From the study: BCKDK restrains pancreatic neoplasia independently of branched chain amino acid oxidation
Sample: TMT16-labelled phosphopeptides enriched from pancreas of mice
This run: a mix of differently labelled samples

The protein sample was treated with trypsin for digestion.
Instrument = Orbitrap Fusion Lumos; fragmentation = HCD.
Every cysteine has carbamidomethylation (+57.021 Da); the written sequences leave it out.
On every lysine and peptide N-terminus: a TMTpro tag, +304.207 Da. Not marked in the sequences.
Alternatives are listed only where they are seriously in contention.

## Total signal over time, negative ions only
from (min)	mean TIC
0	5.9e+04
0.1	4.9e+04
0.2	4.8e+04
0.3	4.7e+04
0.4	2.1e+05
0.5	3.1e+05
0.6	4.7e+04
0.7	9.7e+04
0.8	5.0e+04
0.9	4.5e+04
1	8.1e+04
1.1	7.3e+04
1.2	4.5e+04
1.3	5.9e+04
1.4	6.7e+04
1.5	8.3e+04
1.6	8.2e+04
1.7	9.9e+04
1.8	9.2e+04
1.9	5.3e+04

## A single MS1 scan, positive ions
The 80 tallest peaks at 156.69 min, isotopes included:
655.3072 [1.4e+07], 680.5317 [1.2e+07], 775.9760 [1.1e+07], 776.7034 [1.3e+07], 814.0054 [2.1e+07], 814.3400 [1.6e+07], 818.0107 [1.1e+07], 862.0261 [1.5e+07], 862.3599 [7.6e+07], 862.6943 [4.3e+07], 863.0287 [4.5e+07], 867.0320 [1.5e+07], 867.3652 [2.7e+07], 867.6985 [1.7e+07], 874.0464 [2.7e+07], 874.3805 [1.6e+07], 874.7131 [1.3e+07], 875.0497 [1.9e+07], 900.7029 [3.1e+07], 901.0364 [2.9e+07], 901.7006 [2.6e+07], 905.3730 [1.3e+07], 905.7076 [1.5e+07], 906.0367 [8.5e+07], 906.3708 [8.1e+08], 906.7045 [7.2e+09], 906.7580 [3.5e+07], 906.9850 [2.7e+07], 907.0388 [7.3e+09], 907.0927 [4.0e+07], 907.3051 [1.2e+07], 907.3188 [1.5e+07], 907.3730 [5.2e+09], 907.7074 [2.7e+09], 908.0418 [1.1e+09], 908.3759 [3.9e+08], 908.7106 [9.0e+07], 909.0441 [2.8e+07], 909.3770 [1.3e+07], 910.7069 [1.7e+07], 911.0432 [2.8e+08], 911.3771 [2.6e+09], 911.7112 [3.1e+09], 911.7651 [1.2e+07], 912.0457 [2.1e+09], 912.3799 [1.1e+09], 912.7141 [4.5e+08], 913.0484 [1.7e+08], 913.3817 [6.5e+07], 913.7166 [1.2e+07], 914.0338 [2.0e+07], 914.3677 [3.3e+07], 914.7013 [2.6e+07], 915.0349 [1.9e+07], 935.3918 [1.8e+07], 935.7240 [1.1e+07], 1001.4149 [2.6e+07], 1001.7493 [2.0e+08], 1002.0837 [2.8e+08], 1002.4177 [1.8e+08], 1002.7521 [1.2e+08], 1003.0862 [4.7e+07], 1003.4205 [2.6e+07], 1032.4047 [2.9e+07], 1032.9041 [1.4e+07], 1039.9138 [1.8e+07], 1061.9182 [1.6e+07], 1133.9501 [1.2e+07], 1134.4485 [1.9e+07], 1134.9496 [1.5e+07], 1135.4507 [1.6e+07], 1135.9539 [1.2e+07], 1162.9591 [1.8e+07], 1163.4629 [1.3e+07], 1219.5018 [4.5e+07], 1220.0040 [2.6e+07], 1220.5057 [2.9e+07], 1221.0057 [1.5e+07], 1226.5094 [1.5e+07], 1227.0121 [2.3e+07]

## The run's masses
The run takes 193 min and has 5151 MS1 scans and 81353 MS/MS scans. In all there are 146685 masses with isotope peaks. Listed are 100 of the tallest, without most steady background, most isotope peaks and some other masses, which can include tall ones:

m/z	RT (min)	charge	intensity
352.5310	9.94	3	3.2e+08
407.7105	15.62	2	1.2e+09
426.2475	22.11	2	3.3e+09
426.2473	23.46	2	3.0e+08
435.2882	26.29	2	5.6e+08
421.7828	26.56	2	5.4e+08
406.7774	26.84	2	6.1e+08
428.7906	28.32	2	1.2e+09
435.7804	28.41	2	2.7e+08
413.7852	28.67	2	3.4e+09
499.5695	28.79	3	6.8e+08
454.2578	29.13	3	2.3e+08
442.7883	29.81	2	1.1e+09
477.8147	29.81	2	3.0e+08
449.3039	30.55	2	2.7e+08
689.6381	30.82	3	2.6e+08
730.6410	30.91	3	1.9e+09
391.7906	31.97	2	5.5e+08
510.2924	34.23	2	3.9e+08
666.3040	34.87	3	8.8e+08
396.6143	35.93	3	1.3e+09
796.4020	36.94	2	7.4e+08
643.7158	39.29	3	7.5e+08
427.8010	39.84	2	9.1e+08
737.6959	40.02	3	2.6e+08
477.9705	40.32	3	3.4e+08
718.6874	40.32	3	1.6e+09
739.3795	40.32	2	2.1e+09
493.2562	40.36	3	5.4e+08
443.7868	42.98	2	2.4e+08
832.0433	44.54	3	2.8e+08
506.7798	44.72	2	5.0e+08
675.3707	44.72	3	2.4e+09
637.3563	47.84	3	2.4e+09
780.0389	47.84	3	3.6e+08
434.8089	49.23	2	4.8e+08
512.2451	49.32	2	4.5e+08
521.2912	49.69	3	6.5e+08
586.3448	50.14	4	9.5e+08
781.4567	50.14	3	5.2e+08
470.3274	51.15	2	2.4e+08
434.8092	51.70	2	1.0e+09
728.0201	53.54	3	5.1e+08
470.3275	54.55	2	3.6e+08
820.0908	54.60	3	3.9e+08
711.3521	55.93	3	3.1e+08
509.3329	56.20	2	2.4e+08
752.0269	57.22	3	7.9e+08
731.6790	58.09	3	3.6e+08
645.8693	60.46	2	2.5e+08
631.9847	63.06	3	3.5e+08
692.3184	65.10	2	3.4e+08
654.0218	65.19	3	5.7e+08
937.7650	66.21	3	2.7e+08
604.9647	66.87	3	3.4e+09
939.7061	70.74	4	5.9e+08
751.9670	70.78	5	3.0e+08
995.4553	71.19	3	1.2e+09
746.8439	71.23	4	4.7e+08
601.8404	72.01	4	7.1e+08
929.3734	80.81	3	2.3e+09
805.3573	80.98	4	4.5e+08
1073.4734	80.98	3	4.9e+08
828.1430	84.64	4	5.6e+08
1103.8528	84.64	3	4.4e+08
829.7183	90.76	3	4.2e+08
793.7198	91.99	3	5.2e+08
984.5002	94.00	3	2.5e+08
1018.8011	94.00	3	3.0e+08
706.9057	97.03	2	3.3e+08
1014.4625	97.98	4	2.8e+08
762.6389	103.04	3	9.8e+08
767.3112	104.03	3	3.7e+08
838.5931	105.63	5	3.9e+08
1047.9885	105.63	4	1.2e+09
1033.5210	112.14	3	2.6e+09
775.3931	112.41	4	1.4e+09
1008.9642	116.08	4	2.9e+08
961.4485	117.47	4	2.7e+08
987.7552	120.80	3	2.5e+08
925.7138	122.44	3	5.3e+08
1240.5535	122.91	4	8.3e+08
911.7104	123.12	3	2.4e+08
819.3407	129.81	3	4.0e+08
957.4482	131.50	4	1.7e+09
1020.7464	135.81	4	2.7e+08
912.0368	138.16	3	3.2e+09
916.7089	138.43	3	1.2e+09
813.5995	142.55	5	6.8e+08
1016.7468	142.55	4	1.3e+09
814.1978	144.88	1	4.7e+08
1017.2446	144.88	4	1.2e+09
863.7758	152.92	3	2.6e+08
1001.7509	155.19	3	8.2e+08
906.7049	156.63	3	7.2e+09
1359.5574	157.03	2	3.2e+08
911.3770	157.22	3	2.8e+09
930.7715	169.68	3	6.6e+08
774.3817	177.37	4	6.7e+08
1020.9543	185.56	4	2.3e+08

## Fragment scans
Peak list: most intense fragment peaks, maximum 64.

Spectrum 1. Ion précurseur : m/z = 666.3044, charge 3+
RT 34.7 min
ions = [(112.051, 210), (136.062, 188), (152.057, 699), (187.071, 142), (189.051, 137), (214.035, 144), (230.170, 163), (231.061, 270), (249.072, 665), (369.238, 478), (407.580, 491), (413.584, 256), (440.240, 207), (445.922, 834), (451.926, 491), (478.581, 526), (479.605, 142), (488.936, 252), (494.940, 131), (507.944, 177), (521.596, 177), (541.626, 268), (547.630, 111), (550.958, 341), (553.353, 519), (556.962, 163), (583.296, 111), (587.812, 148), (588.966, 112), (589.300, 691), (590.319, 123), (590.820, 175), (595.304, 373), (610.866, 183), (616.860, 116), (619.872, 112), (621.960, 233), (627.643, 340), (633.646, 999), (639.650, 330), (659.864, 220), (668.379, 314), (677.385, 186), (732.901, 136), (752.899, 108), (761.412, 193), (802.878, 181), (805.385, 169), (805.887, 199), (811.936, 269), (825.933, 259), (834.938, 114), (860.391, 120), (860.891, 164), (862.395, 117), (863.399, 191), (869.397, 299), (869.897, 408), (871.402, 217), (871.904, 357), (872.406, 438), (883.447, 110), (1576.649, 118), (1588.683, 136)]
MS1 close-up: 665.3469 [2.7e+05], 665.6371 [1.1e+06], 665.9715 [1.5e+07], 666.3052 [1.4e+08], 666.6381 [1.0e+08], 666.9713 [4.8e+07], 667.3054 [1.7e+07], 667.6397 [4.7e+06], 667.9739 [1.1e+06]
ID: KRET[Phospho]DDEGEDD
ID confidence: near certain, 99%
Competing matches: nothing close
Source protein: Acidic leucine-rich nuclear phosphoprotein 32 family member B (Anp32b, Q9EST5)
Fragment ions:
249.072  y2
659.864  b5^2
231.061  y2-H2O
553.353  b4-H3PO4^2
610.866  b5-H3PO4^2
668.379  b6-H3PO4^2
732.901  b7-H3PO4^2
761.412  b8-H3PO4^2
825.933  b9-H3PO4^2
883.447  b10-H3PO4^2
633.646  parent-H3PO4^3

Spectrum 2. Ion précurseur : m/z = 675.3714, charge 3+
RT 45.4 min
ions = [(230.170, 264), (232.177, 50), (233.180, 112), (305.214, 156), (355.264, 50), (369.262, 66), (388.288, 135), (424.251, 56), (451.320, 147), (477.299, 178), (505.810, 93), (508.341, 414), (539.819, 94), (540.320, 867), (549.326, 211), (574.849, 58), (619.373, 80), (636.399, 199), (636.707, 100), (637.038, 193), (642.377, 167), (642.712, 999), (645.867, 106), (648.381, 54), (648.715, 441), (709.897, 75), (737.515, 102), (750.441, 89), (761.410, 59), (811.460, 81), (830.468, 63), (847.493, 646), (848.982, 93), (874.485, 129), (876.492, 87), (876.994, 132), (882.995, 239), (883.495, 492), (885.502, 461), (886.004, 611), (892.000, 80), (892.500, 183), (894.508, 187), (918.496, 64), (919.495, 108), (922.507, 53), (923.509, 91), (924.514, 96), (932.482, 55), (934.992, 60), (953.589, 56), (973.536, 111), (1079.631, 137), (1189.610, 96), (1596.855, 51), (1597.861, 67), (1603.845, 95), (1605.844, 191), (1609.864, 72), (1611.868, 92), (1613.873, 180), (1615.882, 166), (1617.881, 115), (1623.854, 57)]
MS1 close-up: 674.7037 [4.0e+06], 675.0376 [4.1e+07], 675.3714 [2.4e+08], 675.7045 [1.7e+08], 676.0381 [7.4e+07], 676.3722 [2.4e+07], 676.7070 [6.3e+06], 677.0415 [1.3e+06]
ID: KSEGS[Phospho]PNQGK
ID confidence: near certain, 99%
Competing matches: nothing close
Source protein: Ribosome-binding protein 1 (Rrbp1, Q99PL5)
Fragment ions:
451.320  y1
508.341  y2
636.399  y3
750.441  y4
847.493  y5
424.251  y5^2
737.515  b1
369.262  b1^2
953.589  b3
477.299  b3^2
505.810  b4^2
619.373  y3-NH3
830.468  y5-NH3
973.536  y7-H3PO4
1189.610  y9-H3PO4
1079.631  b5-H3PO4
540.320  b5-H3PO4^2
645.867  b7-H3PO4^2
709.897  b8-H3PO4^2
642.712  parent-H3PO4^3
305.214  whole tag

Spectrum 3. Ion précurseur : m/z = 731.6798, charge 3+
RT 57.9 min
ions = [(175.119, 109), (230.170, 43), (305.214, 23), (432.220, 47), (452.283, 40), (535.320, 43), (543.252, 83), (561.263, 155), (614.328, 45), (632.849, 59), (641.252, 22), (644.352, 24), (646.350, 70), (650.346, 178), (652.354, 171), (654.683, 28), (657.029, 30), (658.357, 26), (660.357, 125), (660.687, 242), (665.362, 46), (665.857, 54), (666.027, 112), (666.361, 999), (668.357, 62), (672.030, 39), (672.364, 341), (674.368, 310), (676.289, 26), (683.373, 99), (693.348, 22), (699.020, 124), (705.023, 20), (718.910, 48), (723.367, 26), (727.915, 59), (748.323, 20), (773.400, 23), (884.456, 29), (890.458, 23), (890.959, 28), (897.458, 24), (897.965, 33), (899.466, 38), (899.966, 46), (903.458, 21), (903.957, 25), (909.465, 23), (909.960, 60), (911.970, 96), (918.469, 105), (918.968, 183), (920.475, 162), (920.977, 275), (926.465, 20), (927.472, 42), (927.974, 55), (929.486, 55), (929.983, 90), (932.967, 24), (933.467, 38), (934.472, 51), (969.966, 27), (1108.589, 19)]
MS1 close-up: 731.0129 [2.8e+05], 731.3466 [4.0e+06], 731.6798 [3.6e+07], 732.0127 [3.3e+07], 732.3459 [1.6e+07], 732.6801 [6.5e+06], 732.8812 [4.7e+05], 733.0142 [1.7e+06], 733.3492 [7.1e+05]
ID: FT[Phospho]DT[Phospho]RKDEQER
ID confidence: near certain, 99%
Competing matches: nothing close
Source protein: Elongation factor 2 (Eef2, P58252)
Fragment ions:
175.119  y1
432.220  y3
561.263  y4
676.289  y5
1108.589  y6
632.849  y7^2
452.283  b1
748.323  b3
543.252  y4-H2O
674.368  y8-H3PO4^2
535.320  b2-H3PO4
650.346  b3-H3PO4
699.020  parent-H3PO4^3
305.214  whole tag

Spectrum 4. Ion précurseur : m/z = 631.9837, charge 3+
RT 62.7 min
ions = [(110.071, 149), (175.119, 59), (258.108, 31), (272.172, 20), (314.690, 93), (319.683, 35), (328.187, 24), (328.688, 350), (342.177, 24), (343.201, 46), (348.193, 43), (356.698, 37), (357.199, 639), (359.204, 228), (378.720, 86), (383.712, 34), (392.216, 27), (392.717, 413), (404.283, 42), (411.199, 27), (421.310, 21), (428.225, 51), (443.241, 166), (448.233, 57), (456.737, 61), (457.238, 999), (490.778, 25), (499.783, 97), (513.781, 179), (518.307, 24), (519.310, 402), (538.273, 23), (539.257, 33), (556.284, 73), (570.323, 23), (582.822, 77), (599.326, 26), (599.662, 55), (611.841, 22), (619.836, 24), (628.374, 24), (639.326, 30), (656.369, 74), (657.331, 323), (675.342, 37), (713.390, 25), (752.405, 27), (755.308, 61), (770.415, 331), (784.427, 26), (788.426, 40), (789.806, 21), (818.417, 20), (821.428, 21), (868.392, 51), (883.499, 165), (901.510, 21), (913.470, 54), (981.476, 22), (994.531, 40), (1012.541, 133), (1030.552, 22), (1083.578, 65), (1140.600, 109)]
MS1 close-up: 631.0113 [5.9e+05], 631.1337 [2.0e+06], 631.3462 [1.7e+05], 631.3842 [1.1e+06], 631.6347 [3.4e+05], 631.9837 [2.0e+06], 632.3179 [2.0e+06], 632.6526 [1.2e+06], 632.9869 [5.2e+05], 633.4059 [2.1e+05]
ID: VDHGAEIITQS[Phospho]PSR
ID confidence: very likely, 95%
Competing matches: nothing close
Source protein: Microtubule-associated protein 2 (Map2, P20357)
Fragment ions:
175.119  y1
359.204  y3
755.308  y6
868.392  y7
981.476  y8
404.283  b1
519.310  b2
656.369  b3
328.688  b3^2
713.390  b4
357.199  b4^2
784.427  b5
392.717  b5^2
913.470  b6
457.238  b6^2
513.781  b7^2
570.323  b8^2
342.177  y3-NH3
428.225  y4-H3PO4
556.284  y5-H3PO4
657.331  y6-H3PO4
770.415  y7-H3PO4
883.499  y8-H3PO4
1012.541  y9-H3PO4
1083.578  y10-H3PO4
1140.600  y11-H3PO4
319.683  b3-H2O^2
348.193  b4-H2O^2
383.712  b5-H2O^2
448.233  b6-H2O^2
611.841  b9-H2O^2
628.374  a3
599.326  parent-H3PO4^3
258.108  internal GAE
110.071  Imm-H
599.662  parent-H3PO4^3 isotope

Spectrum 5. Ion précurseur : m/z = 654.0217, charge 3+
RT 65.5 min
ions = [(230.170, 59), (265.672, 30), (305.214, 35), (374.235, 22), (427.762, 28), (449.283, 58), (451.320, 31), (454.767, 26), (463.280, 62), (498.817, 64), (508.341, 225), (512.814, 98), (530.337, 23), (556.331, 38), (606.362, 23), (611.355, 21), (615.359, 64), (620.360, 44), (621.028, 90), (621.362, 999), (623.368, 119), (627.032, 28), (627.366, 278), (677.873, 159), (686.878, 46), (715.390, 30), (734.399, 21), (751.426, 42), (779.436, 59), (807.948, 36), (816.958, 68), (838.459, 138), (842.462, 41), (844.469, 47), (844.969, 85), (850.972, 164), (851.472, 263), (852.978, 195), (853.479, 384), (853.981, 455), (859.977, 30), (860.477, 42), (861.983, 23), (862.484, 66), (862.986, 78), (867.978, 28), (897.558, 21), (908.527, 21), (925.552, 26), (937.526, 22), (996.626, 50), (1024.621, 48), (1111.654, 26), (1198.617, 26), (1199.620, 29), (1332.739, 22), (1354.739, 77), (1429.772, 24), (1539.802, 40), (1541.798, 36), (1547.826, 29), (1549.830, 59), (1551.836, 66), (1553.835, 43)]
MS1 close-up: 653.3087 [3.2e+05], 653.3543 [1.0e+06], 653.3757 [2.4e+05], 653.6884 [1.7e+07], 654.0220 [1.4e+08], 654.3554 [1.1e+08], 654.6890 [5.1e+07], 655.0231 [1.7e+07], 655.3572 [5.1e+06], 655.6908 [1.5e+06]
ID: S[Phospho]RPLNAVSQDGK
ID confidence: near certain, 99%
Competing matches: nothing close
Source protein: Y-box-binding protein 3 (Ybx3, Q9JKB3)
Fragment ions:
451.320  y1
508.341  y2
623.368  y3
751.426  y4
937.526  y6
1332.739  y10
734.399  y4-NH3
530.337  b2-H3PO4
265.672  b2-H3PO4^2
427.762  b5-H3PO4^2
925.552  b6-H3PO4
463.280  b6-H3PO4^2
1024.621  b7-H3PO4
512.814  b7-H3PO4^2
1111.654  b8-H3PO4
556.331  b8-H3PO4^2
620.360  b9-H3PO4^2
1354.739  b10-H3PO4
677.873  b10-H3PO4^2
621.362  parent-H3PO4^3
305.214  whole tag

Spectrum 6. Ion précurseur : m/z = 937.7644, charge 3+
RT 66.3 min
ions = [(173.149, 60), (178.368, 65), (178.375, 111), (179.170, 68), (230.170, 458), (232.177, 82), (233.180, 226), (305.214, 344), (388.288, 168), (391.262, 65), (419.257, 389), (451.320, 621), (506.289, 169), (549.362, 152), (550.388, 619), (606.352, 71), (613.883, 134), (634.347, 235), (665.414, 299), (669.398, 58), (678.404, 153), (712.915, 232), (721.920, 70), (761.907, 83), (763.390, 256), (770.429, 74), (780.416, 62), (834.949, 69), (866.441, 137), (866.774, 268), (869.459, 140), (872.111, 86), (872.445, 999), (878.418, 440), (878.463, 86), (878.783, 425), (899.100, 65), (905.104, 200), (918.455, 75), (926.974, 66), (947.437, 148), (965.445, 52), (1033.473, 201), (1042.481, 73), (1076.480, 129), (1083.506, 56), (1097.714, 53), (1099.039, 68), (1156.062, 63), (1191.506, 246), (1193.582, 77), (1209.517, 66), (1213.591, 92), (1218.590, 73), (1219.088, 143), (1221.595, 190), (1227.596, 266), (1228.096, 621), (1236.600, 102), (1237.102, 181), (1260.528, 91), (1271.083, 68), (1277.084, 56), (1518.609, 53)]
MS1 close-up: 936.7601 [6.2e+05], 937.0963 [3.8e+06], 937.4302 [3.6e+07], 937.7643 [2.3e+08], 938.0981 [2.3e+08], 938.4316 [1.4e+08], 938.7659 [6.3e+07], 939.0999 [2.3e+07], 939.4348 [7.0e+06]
ID: NSQEDS[Phospho]EDS[Phospho]EEKDVK
ID confidence: near certain, 99%
Competing matches: nothing close
Source protein: Nuclear ubiquitous casein and cyclin-dependent kinase substrate 1 (Nucks1, Q80XU3)
Fragment ions:
451.320  y1
550.388  y2
665.414  y3
1097.714  y4
549.362  y4^2
613.883  y5^2
678.404  y6^2
761.907  y7^2
419.257  b1
506.289  b2
634.347  b3
763.390  b4
878.418  b5
669.398  y6-H2O^2
712.915  y7-H3PO4^2
770.429  y8-H3PO4^2
834.949  y9-H3PO4^2
918.455  y10-H3PO4^2
947.437  b6-H3PO4
1076.480  b7-H3PO4
1191.506  b8-H3PO4
391.262  a1
606.352  a3
905.104  parent-H3PO4^3
305.214  whole tag

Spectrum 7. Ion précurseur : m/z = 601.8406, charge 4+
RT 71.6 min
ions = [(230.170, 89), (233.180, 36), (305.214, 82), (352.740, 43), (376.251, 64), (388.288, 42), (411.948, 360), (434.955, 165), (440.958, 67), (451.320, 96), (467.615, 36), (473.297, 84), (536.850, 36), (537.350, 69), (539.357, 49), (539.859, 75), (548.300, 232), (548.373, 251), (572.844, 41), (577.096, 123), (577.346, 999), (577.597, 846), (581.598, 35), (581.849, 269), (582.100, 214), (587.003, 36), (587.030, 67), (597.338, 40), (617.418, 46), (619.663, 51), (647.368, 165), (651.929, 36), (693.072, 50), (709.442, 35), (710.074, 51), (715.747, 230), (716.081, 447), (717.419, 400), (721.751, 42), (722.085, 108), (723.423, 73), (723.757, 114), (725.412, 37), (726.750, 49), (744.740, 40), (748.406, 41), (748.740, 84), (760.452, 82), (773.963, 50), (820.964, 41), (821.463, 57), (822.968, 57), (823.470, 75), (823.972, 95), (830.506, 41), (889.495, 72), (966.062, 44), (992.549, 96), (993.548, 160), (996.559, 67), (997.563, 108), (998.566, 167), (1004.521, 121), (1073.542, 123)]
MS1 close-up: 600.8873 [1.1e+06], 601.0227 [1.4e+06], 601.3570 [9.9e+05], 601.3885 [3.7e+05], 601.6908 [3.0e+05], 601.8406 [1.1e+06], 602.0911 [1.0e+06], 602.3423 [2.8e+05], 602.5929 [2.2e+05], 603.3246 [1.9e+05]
ID: AGDVLEDS[Phospho]PKRPK
ID confidence: near certain, 99%
Competing matches: nothing close
Source protein: Hepatoma-derived growth factor (Hdgf, P51859)
Fragment ions:
451.320  y1
548.373  y2
352.740  y3^2
617.418  y5^2
411.948  y5^3
467.615  y6^3
376.251  b1
548.300  b3
647.368  b4
760.452  b5
889.495  b6
1004.521  b7
619.663  b11^3
651.929  y6-H3PO4^2
709.442  y7-H3PO4^2
773.963  y8-H3PO4^2
830.506  y9-H3PO4^2
966.062  y12-H3PO4^2
1073.542  b8-H3PO4
577.346  parent-H3PO4^4
597.338  parent-H2O^4
305.214  whole tag
577.597  parent-H3PO4^4 isotope

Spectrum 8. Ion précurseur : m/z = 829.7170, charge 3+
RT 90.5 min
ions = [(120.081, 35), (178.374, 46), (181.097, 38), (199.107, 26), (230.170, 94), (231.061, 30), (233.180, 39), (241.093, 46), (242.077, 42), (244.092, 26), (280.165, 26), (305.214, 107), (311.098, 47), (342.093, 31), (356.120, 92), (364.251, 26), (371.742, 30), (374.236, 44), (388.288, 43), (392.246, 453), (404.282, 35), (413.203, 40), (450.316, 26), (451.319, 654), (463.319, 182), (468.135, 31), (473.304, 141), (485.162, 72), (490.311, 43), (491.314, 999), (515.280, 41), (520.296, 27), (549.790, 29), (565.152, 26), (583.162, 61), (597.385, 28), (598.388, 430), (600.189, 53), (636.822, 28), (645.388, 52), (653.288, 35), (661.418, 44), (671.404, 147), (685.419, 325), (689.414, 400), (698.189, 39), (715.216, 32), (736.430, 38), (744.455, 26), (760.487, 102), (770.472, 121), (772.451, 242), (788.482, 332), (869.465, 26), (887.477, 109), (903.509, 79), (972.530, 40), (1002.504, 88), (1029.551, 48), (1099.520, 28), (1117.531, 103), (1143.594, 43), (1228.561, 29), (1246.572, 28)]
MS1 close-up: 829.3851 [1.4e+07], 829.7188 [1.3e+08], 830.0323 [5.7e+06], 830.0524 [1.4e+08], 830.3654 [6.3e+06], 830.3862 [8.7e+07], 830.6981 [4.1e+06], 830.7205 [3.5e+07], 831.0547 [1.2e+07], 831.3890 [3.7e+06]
ID: SVPTVDS[Phospho]GNEDDDSSFK
ID confidence: near certain, 99%
Competing matches: nothing close
Source protein: Eukaryotic translation initiation factor 5B (Eif5b, Q05D44)
Fragment ions:
451.319  y1
598.388  y2
685.419  y3
772.451  y4
887.477  y5
1002.504  y6
1117.531  y7
1246.572  y8
392.246  b1
491.314  b2
689.414  b4
788.482  b5
903.509  b6
869.465  y5-H2O
1099.520  y7-H2O
1228.561  y8-H2O
473.304  b2-H2O
671.404  b4-H2O
770.472  b5-H2O
972.530  b7-H3PO4
1029.551  b8-H3PO4
1143.594  b9-H3PO4
364.251  a1
463.319  a2
661.418  a4
760.487  a5
181.097  internal PT-H2O
199.107  internal PT
231.061  internal DD
244.092  internal NE
413.203  internal PTVD
120.081  Imm-F
305.214  whole tag

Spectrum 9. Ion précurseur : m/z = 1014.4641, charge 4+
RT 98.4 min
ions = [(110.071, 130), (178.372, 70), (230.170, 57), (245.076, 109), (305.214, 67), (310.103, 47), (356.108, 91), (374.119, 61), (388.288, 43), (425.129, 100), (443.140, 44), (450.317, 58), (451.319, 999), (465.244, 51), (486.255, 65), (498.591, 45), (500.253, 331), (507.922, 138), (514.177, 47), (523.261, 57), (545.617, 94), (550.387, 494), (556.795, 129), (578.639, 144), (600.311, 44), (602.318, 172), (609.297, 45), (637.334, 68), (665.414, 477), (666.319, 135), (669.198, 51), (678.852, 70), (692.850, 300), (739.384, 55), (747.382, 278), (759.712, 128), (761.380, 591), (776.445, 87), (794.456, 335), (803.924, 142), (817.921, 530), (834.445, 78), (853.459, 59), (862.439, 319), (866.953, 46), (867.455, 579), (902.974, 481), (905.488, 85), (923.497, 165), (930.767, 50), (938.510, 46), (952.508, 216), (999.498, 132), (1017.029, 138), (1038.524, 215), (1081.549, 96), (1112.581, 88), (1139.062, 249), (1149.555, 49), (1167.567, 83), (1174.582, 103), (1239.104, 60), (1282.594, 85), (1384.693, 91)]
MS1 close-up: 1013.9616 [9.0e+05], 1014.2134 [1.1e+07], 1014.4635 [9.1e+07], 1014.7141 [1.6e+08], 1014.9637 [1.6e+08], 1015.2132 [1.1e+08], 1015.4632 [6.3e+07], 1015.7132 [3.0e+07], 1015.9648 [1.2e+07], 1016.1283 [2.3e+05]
ID: CGSGPVHISGQHLVAVEEDAES[Phospho]EDEDEEDVK
ID confidence: near certain, 99%
Competing matches: nothing close
Source protein: Nucleophosmin (Npm1, Q61937)
Fragment ions:
451.319  y1
550.387  y2
665.414  y3
794.456  y4
923.497  y5
1038.524  y6
1167.567  y7
1282.594  y8
465.244  b1
609.297  b3
666.319  b4
862.439  b6
999.498  b7
500.253  b7^2
1112.581  b8
556.795  b8^2
600.311  b9^2
1384.693  b11
692.850  b11^2
761.380  b12^2
507.922  b12^3
817.921  b13^2
545.617  b13^3
867.455  b14^2
578.639  b14^3
902.974  b15^2
602.318  b15^3
952.508  b16^2
1017.029  b17^2
1081.549  b18^2
1139.062  b19^2
759.712  b19^3
1174.582  b20^2
1239.104  b21^2
776.445  y4-H2O
905.488  y5-H2O
1149.555  y7-H2O
834.445  a6
245.076  internal ED
356.108  internal EED-H2O
374.119  internal EED
110.071  Imm-H
305.214  whole tag

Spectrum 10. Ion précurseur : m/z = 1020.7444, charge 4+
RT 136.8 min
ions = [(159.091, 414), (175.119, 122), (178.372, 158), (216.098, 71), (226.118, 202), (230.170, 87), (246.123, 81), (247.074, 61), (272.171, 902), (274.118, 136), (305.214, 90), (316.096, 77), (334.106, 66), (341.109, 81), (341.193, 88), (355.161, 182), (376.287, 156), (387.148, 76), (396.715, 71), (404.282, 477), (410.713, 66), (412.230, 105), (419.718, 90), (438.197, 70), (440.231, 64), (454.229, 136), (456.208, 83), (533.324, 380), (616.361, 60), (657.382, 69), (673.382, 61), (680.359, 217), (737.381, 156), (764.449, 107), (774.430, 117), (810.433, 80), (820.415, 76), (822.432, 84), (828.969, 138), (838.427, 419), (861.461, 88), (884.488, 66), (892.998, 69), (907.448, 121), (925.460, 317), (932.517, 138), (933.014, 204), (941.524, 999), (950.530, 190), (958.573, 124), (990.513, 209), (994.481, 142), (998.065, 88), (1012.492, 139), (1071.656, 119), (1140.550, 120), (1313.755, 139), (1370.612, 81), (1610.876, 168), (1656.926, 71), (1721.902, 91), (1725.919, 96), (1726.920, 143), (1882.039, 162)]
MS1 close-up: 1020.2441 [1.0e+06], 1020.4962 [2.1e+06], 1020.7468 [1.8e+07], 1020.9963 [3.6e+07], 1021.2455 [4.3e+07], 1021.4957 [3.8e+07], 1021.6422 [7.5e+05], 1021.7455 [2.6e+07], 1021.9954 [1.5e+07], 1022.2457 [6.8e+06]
ID: VEM[Oxidation]GTSSQNDVDMSWIPQETLNQINKAS[Phospho]PR
ID confidence: near certain, 99%
Competing matches: nothing close
Source protein: Translocon-associated protein subunit alpha (Ssr1, Q9CY50)
Fragment ions:
175.119  y1
272.171  y2
990.513  y14^2
404.282  b1
533.324  b2
680.359  b3
737.381  b4
838.427  b5
925.460  b6
1012.492  b7
1140.550  b8
341.193  y3-H3PO4
412.230  y4-H3PO4
958.573  y6-H3PO4
1071.656  y7-H3PO4
1313.755  y9-H3PO4
657.382  y9-H3PO4^2
764.449  y11-H3PO4^2
1656.926  y12-H3PO4
828.969  y12-H3PO4^2
892.998  y13-H3PO4^2
1882.039  y14-H3PO4
941.524  y14-H3PO4^2
998.065  y15-H3PO4^2
616.361  b3-CH4SO
673.382  b4-CH4SO
774.430  b5-CH4SO
820.415  b5-H2O
861.461  b6-CH4SO
907.448  b6-H2O
994.481  b7-H2O
376.287  a1
810.433  a5
216.098  internal SQ
226.118  internal PQ
246.123  internal SW-CO
247.074  internal DM
274.118  internal SW
316.096  internal EM[Oxidation]G-H2O
334.106  internal EM[Oxidation]G
355.161  internal PQE
456.208  internal PQET
159.091  Imm-W
305.214  whole tag

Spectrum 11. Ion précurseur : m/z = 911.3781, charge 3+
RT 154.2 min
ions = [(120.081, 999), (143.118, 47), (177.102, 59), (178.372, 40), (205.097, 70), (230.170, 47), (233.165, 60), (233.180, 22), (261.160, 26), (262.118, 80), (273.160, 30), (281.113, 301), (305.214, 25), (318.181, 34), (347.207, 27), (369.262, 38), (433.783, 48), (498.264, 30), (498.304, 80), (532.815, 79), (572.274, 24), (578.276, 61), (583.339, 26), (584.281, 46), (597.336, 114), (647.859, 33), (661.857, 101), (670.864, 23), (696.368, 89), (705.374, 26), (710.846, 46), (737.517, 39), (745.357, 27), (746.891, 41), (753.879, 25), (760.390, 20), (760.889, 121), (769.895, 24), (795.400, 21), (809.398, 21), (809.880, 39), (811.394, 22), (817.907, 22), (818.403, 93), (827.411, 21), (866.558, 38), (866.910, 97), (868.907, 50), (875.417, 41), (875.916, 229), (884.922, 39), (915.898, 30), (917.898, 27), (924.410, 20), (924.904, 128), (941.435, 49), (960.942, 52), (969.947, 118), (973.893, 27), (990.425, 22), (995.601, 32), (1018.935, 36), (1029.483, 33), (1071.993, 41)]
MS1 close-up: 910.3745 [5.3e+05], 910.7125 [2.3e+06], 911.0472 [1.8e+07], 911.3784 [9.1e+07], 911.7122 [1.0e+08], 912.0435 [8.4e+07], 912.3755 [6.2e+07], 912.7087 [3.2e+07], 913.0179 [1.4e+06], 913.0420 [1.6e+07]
ID: KEES[Phospho]EES[Phospho]EDDMGFGLFD
ID confidence: near certain, 99%
Competing matches: nothing close
Source protein: Large ribosomal subunit protein P1 (Rplp1, P47955)
Fragment ions:
281.113  y2
737.517  b1
369.262  b1^2
866.558  b2
433.783  b2^2
995.601  b3
498.304  b3^2
710.846  b6^2
973.893  b10^2
532.815  b4-H3PO4^2
597.336  b5-H3PO4^2
661.857  b6-H3PO4^2
745.357  b7-H3PO4^2
809.880  b8-H3PO4^2
924.904  b10-H3PO4^2
990.425  b11-H3PO4^2
1018.935  b12-H3PO4^2
177.102  internal GF-CO
205.097  internal GF
233.165  internal LF-CO
261.160  internal LF
262.118  internal GFG
318.181  internal FGL
120.081  Imm-F
305.214  whole tag

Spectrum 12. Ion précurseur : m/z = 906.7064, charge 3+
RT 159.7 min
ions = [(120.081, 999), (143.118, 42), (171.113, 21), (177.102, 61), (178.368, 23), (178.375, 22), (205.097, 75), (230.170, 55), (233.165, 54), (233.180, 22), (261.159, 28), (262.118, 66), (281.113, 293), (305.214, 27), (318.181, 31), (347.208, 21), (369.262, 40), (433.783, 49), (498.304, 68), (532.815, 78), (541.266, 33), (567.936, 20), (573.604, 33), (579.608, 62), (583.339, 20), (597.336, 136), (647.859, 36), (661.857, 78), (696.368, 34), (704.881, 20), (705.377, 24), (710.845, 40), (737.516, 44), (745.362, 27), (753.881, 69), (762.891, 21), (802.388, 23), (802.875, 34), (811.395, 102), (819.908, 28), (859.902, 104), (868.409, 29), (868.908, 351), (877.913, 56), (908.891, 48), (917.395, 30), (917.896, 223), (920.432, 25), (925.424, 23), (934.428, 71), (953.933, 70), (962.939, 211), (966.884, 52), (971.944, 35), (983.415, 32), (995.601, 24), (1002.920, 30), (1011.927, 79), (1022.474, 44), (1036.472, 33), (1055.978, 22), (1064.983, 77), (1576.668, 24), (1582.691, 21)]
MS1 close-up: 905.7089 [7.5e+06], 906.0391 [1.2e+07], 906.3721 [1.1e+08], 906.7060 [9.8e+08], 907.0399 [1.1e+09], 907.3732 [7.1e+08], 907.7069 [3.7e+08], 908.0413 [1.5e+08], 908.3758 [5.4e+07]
ID: KEES[Phospho]EES[Phospho]DDDMGFGLFD
ID confidence: near certain, 99%
Competing matches: nothing close
Source protein: Large ribosomal subunit protein P2 (Rplp2, P99027)
Fragment ions:
281.113  y2
737.516  b1
369.262  b1^2
433.783  b2^2
995.601  b3
498.304  b3^2
710.845  b6^2
966.884  b10^2
532.815  b4-H3PO4^2
597.336  b5-H3PO4^2
661.857  b6-H3PO4^2
745.362  b7-H3PO4^2
802.875  b8-H3PO4^2
917.896  b10-H3PO4^2
983.415  b11-H3PO4^2
1011.927  b12-H3PO4^2
143.118  internal GL-CO
171.113  internal GL
177.102  internal GF-CO
205.097  internal GF
233.165  internal LF-CO
261.159  internal LF
262.118  internal GFG
318.181  internal FGL
120.081  Imm-F
305.214  whole tag

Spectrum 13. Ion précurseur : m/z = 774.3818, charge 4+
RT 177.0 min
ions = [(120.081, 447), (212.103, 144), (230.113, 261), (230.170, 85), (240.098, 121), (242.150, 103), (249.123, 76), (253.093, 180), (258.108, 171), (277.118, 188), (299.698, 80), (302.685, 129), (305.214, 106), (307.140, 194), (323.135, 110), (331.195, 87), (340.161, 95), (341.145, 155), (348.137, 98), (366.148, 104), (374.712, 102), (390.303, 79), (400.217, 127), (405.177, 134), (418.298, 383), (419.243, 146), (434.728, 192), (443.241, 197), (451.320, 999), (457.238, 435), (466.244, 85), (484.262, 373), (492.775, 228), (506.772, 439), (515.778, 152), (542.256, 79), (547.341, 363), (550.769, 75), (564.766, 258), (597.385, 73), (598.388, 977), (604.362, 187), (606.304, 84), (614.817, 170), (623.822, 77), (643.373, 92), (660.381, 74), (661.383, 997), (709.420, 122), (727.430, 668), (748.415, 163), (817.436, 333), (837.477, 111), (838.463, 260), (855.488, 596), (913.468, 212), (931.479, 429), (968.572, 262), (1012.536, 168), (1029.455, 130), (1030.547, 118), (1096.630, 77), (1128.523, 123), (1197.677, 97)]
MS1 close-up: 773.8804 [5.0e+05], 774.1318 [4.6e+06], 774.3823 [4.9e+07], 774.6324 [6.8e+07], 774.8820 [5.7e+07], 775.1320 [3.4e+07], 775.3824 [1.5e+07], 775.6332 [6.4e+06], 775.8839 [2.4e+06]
ID: IEGGSS[Phospho]NVFSMFEQTQIQEFK
ID confidence: near certain, 98%
Competing matches: nothing close
Source protein: Myosin regulatory light chain 2, ventricular/cardiac muscle isoform (Myl2, P51667)
Fragment ions:
451.320  y1
598.388  y2
299.698  y2^2
727.430  y3
855.488  y4
968.572  y5
1096.630  y6
1197.677  y7
418.298  b1
547.341  b2
604.362  b3
661.383  b4
748.415  b5
1029.455  b7
1128.523  b8
709.420  y3-H2O
837.477  y4-H2O
838.463  y4-NH3
419.243  y4-H2O^2
643.373  b4-H2O
817.436  b6-H3PO4
931.479  b7-H3PO4
1030.547  b8-H3PO4
390.303  a1
212.103  internal QT-H2O
230.113  internal QT
240.098  internal EQ-H2O
242.150  internal QI
249.123  internal FE-CO
258.108  internal EQ
277.118  internal FE
348.137  internal FSM-H2O
366.148  internal FSM
405.177  internal FEQ
120.081  Imm-F
305.214  whole tag

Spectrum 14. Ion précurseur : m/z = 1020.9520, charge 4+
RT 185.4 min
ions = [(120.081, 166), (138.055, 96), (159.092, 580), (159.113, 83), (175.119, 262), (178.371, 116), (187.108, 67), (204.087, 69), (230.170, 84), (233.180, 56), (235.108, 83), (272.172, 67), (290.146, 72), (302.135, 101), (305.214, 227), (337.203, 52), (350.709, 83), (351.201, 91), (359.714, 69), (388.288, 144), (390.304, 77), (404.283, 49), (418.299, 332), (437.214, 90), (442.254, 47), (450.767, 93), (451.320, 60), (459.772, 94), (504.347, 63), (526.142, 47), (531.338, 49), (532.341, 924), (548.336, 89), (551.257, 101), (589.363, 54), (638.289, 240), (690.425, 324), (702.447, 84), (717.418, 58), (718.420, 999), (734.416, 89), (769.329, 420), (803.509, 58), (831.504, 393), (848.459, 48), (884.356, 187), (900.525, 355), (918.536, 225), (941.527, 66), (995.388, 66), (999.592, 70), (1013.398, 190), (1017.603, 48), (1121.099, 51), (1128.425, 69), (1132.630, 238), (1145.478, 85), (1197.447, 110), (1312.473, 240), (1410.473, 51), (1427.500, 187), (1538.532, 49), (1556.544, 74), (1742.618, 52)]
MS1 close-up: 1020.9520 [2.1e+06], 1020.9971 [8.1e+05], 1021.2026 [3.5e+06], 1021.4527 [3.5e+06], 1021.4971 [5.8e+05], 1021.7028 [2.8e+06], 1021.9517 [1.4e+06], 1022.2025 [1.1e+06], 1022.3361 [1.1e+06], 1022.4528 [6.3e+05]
ID: LNWLSVDFNNWKDWEDDS[Phospho]DEDMSNFDR
ID confidence: near certain, 99%
Competing matches: nothing close
Source protein: Prostaglandin E synthase 3 (Ptges3, Q9R0Q7)
Fragment ions:
175.119  y1
290.146  y2
437.214  y3
551.257  y4
638.289  y5
769.329  y6
884.356  y7
1013.398  y8
1128.425  y9
418.299  b1
532.341  b2
718.420  b3
831.504  b4
918.536  b5
1017.603  b6
1132.630  b7
1121.099  b13^2
995.388  y8-H2O
1197.447  y10-H3PO4
1312.473  y11-H3PO4
1427.500  y12-H3PO4
1556.544  y13-H3PO4
1742.618  y14-H3PO4
1145.478  y16-H3PO4^2
900.525  b5-H2O
999.592  b6-H2O
390.304  a1
504.347  a2
690.425  a3
803.509  a4
159.113  internal SV-CO
187.108  internal SV
302.135  internal SVD
548.336  internal KD
734.416  internal WKD
848.459  internal NWKD
120.081  Imm-F
159.092  Imm-W
305.214  whole tag

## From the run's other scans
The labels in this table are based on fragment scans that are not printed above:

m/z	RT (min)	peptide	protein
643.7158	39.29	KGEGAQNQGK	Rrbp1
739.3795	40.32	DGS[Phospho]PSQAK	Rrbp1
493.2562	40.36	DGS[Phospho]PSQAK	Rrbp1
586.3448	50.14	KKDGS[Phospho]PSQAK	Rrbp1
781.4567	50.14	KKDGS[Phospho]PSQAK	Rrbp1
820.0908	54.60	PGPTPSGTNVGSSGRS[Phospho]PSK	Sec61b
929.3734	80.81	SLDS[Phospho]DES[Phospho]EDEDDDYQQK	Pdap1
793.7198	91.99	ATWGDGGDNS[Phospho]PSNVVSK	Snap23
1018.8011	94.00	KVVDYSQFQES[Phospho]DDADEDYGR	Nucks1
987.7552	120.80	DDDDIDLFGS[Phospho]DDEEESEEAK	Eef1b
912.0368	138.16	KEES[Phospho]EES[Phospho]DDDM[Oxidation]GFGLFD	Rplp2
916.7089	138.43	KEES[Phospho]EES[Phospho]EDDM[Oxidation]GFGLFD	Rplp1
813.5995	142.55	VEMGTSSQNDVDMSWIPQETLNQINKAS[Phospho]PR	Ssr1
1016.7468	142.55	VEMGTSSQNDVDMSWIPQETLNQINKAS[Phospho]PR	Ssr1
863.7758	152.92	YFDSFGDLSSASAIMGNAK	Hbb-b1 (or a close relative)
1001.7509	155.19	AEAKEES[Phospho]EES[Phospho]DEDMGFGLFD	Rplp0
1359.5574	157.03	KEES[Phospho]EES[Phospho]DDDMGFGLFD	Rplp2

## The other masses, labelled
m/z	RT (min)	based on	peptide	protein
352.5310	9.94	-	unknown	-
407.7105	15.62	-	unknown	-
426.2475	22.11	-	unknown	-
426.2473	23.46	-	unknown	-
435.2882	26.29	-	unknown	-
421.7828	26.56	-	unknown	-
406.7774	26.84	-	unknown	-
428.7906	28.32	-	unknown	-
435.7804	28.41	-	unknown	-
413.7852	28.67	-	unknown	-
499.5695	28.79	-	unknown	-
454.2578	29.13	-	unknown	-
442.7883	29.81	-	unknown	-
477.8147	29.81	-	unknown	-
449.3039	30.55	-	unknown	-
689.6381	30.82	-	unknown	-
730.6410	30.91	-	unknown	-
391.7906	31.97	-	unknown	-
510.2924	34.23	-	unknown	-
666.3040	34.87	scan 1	KRET[Phospho]DDEGEDD	Anp32b
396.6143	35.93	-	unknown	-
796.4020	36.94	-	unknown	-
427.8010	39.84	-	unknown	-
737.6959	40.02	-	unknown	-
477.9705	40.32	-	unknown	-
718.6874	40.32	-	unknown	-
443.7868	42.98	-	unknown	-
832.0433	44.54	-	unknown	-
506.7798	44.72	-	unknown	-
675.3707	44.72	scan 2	KSEGS[Phospho]PNQGK	Rrbp1
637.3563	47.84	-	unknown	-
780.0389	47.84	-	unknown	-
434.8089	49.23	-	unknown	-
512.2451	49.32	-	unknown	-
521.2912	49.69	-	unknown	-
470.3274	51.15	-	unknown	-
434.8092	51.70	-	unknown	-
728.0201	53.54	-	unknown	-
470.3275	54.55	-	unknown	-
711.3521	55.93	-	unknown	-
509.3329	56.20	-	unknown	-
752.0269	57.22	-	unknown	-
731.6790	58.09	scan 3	FT[Phospho]DT[Phospho]RKDEQER	Eef2
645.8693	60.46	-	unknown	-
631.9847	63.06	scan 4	VDHGAEIITQS[Phospho]PSR	Map2
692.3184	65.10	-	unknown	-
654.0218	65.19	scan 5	S[Phospho]RPLNAVSQDGK	Ybx3
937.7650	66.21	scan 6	NSQEDS[Phospho]EDS[Phospho]EEKDVK	Nucks1
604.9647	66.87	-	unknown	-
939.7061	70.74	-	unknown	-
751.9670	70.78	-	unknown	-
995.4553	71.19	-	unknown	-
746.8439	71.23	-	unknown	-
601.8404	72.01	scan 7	AGDVLEDS[Phospho]PKRPK	Hdgf
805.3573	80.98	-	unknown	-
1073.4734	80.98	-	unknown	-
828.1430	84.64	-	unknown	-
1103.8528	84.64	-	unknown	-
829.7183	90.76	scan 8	SVPTVDS[Phospho]GNEDDDSSFK	Eif5b
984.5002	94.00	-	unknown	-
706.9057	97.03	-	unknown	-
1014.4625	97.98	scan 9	CGSGPVHISGQHLVAVEEDAES[Phospho]EDEDEEDVK	Npm1
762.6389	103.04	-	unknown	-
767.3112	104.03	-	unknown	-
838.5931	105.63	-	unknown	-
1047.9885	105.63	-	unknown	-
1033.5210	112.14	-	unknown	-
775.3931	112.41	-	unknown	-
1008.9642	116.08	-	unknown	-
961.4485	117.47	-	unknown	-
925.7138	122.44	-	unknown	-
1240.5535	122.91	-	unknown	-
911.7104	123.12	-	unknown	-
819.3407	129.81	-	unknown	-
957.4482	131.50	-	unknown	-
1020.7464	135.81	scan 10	VEM[Oxidation]GTSSQNDVDMSWIPQETLNQINKAS[Phospho]PR	Ssr1
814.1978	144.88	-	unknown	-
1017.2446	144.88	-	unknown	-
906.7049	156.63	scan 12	KEES[Phospho]EES[Phospho]DDDMGFGLFD	Rplp2
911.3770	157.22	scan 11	KEES[Phospho]EES[Phospho]EDDMGFGLFD	Rplp1
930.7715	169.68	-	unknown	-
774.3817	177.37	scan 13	IEGGSS[Phospho]NVFSMFEQTQIQEFK	Myl2
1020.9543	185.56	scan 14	LNWLSVDFNNWKDWEDDS[Phospho]DEDMSNFDR	Ptges3

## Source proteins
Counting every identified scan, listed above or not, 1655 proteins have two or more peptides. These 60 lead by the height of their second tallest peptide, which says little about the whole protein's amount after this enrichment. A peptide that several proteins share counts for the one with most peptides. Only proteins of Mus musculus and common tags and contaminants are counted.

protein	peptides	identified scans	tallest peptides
Ribosome-binding protein 1 (Rrbp1, Q99PL5)	121	284	2.4e+09 2.1e+09 9.5e+08
Nuclear ubiquitous casein and cyclin-dependent kinase substrate 1 (Nucks1, Q80XU3)	23	153	3.0e+08 2.7e+08 1.4e+08
Elongation factor 1-beta (Eef1b, O70251)	21	130	3.1e+08 2.5e+08 3.1e+07
Hemoglobin subunit beta-1 (Hbb-b1, P02088)	28	116	2.6e+08 1.5e+08 1.2e+08
Large ribosomal subunit protein P2 (Rplp2, P99027)	20	152	7.2e+09 1.4e+08 8.9e+07
Prostaglandin E synthase 3 (Ptges3, Q9R0Q7)	14	97	2.3e+08 1.3e+08 7.2e+07
Pancreatic alpha-amylase 2a5 (Amy2a5, P00688)	66	172	2.1e+08 1.2e+08 9.0e+07
Elongation factor 2 (Eef2, P58252)	34	53	3.6e+08 1.1e+08 6.2e+06
Hemoglobin subunit alpha (Hba, P01942)	26	48	1.5e+08 1.1e+08 6.7e+07
Histone H2AX (H2ax, P27661)	16	32	1.2e+08 1.1e+08 5.6e+07
Thyroid hormone receptor-associated protein 3 (Thrap3, Q569Z6)	36	66	1.5e+08 1.0e+08 7.2e+07
Histone H2B type 1-C/E/G (H2bc4, Q6ZWY9) (or a close relative)	21	43	1.1e+08 1.0e+08 5.1e+07
Histone H1.3 (H1-3, P43277)	25	58	1.1e+08 9.2e+07 8.2e+07
Hepatoma-derived growth factor (Hdgf, P51859)	18	53	7.1e+08 8.7e+07 6.0e+07
Protein disulfide-isomerase (P4hb, P09103)	70	174	1.0e+08 8.4e+07 7.7e+07
Endoplasmic reticulum chaperone BiP (Hspa5, P20029)	70	143	1.1e+08 7.7e+07 7.7e+07
Eukaryotic translation initiation factor 4B (Eif4b, Q8BGD9)	39	121	2.2e+08 7.3e+07 4.8e+07
Protein transport protein Sec61 subunit beta (Sec61b, Q9CQS8)	16	53	3.9e+08 6.5e+07 3.9e+07
Small ribosomal subunit protein eS21 (Rps21, Q9CQR2)	10	19	7.4e+07 6.5e+07 5.2e+06
Eukaryotic translation initiation factor 5B (Eif5b, Q05D44)	18	56	4.2e+08 6.4e+07 6.0e+07
Ribonuclease pancreatic (Rnase1, P00683)	18	34	9.0e+07 6.4e+07 3.0e+07
La-related protein 1 (Larp1, Q6ZQ58)	39	155	1.1e+08 6.3e+07 6.2e+07
Calnexin (Canx, P35564)	37	75	1.2e+08 5.8e+07 2.7e+07
Y-box-binding protein 1 (Ybx1, P62960)	18	53	9.9e+07 5.8e+07 1.4e+07
Calcium-regulated heat stable protein 1 (Carhsp1, Q9CR86)	7	16	7.8e+07 5.8e+07 3.2e+07
Small ribosomal subunit protein eS28 (Rps28, P62858)	6	15	5.5e+07 5.4e+07 2.2e+07
Heat shock protein HSP 90-beta (Hsp90ab1, P11499)	13	20	1.0e+08 5.3e+07 1.2e+07
ATP-binding cassette sub-family F member 1 (Abcf1, Q6P542)	14	30	9.1e+07 5.1e+07 3.3e+07
Superoxide dismutase [Cu-Zn] (Sod1, P08228)	11	31	8.1e+07 4.9e+07 3.6e+07
Heterogeneous nuclear ribonucleoprotein K (Hnrnpk, P61979)	18	33	2.0e+08 4.8e+07 2.9e+06
Large ribosomal subunit protein eL29 (Rpl29, P47915)	9	22	5.9e+07 4.8e+07 3.3e+07
Nucleophosmin (Npm1, Q61937)	39	104	2.8e+08 4.6e+07 1.7e+07
Microtubule-associated protein 2 (Map2, P20357)	18	47	3.5e+08 4.5e+07 1.5e+07
Peptidyl-prolyl cis-trans isomerase A (Ppia, P17742)	18	33	4.7e+07 4.5e+07 4.1e+07
Translocon-associated protein subunit alpha (Ssr1, Q9CY50)	17	169	1.3e+09 4.4e+07 1.4e+07
Serine/arginine repetitive matrix protein 1 (Srrm1, Q52KI8)	55	120	7.2e+07 4.4e+07 3.7e+07
Albumin (Alb, P07724)	58	86	5.2e+07 4.4e+07 3.4e+07
Small ribosomal subunit protein eS19 (Rps19, Q9CZX8)	23	58	4.4e+07 4.3e+07 2.9e+07
Microfibrillar-associated protein 1A (Mfap1a, C0HKD8)	10	43	5.0e+07 4.3e+07 3.2e+07
28 kDa heat- and acid-stable phosphoprotein (Pdap1, Q3UHX2)	15	79	2.3e+09 4.1e+07 3.4e+07
Peptidyl-prolyl cis-trans isomerase B (Ppib, P24369)	17	25	8.2e+07 3.8e+07 1.3e+07
Receptor-binding cancer antigen expressed on SiSo cells (Ebag9, Q9D0V7)	3	6	1.6e+08 3.8e+07 5.8e+06
Large ribosomal subunit protein P1 (Rplp1, P47955)	8	96	2.8e+09 3.7e+07 2.3e+07
Large ribosomal subunit protein uL22 (Rpl17, Q9CPR4)	16	37	4.3e+07 3.7e+07 1.9e+07
Translocation protein SEC62 (Sec62, Q8BU14)	17	44	3.7e+07 3.6e+07 1.5e+07
Histone H1.4 (H1-4, P43274)	9	24	1.6e+08 3.5e+07 3.4e+07
Translocon-associated protein subunit gamma (Ssr3, Q9DCF9)	4	6	6.9e+07 3.5e+07 2.0e+06
Myosin regulatory light chain 2, ventricular/cardiac muscle isoform (Myl2, P51667)	5	182	6.7e+08 3.4e+07 1.1e+07
Chymotrypsinogen B (Ctrb1, Q9CR35)	13	52	9.6e+07 3.3e+07 1.7e+07
Melanoma inhibitory activity protein 2 (Mia2, Q91ZV0)	20	73	9.3e+07 3.2e+07 2.3e+07
Bcl-2-associated transcription factor 1 (Bclaf1, Q8K019)	26	60	4.7e+07 3.2e+07 1.8e+07
Carboxypeptidase B (Cpb1, B2RS76)	39	62	3.0e+07 3.0e+07 2.4e+07
Small ribosomal subunit protein eS25 (Rps25, P62852)	9	21	3.5e+07 3.0e+07 1.8e+07
Myristoylated alanine-rich C-kinase substrate (Marcks, P26645)	11	39	1.8e+08 2.9e+07 2.4e+07
GRB10-interacting GYF protein 2 (Gigyf2, Q6Y7W8)	13	22	3.9e+07 2.9e+07 8.9e+06
AHNAK nucleoprotein (Ahnak, E9Q616)	51	80	3.2e+07 2.8e+07 1.4e+07
Histone H2A type 2-A (Hist2h2aa1, Q6GSS7) (or a close relative)	4	8	1.4e+08 2.8e+07 2.0e+06
Apoptotic chromatin condensation inducer in the nucleus (Acin1, Q9JIX8)	29	55	9.8e+07 2.7e+07 2.4e+07
Tumor protein D52 (Tpd52, Q62393)	15	35	3.8e+07 2.7e+07 7.4e+06
Mitochondrial fission regulator 1-like (Mtfr1l, Q9CWE0)	4	14	4.7e+07 2.7e+07 1.6e+06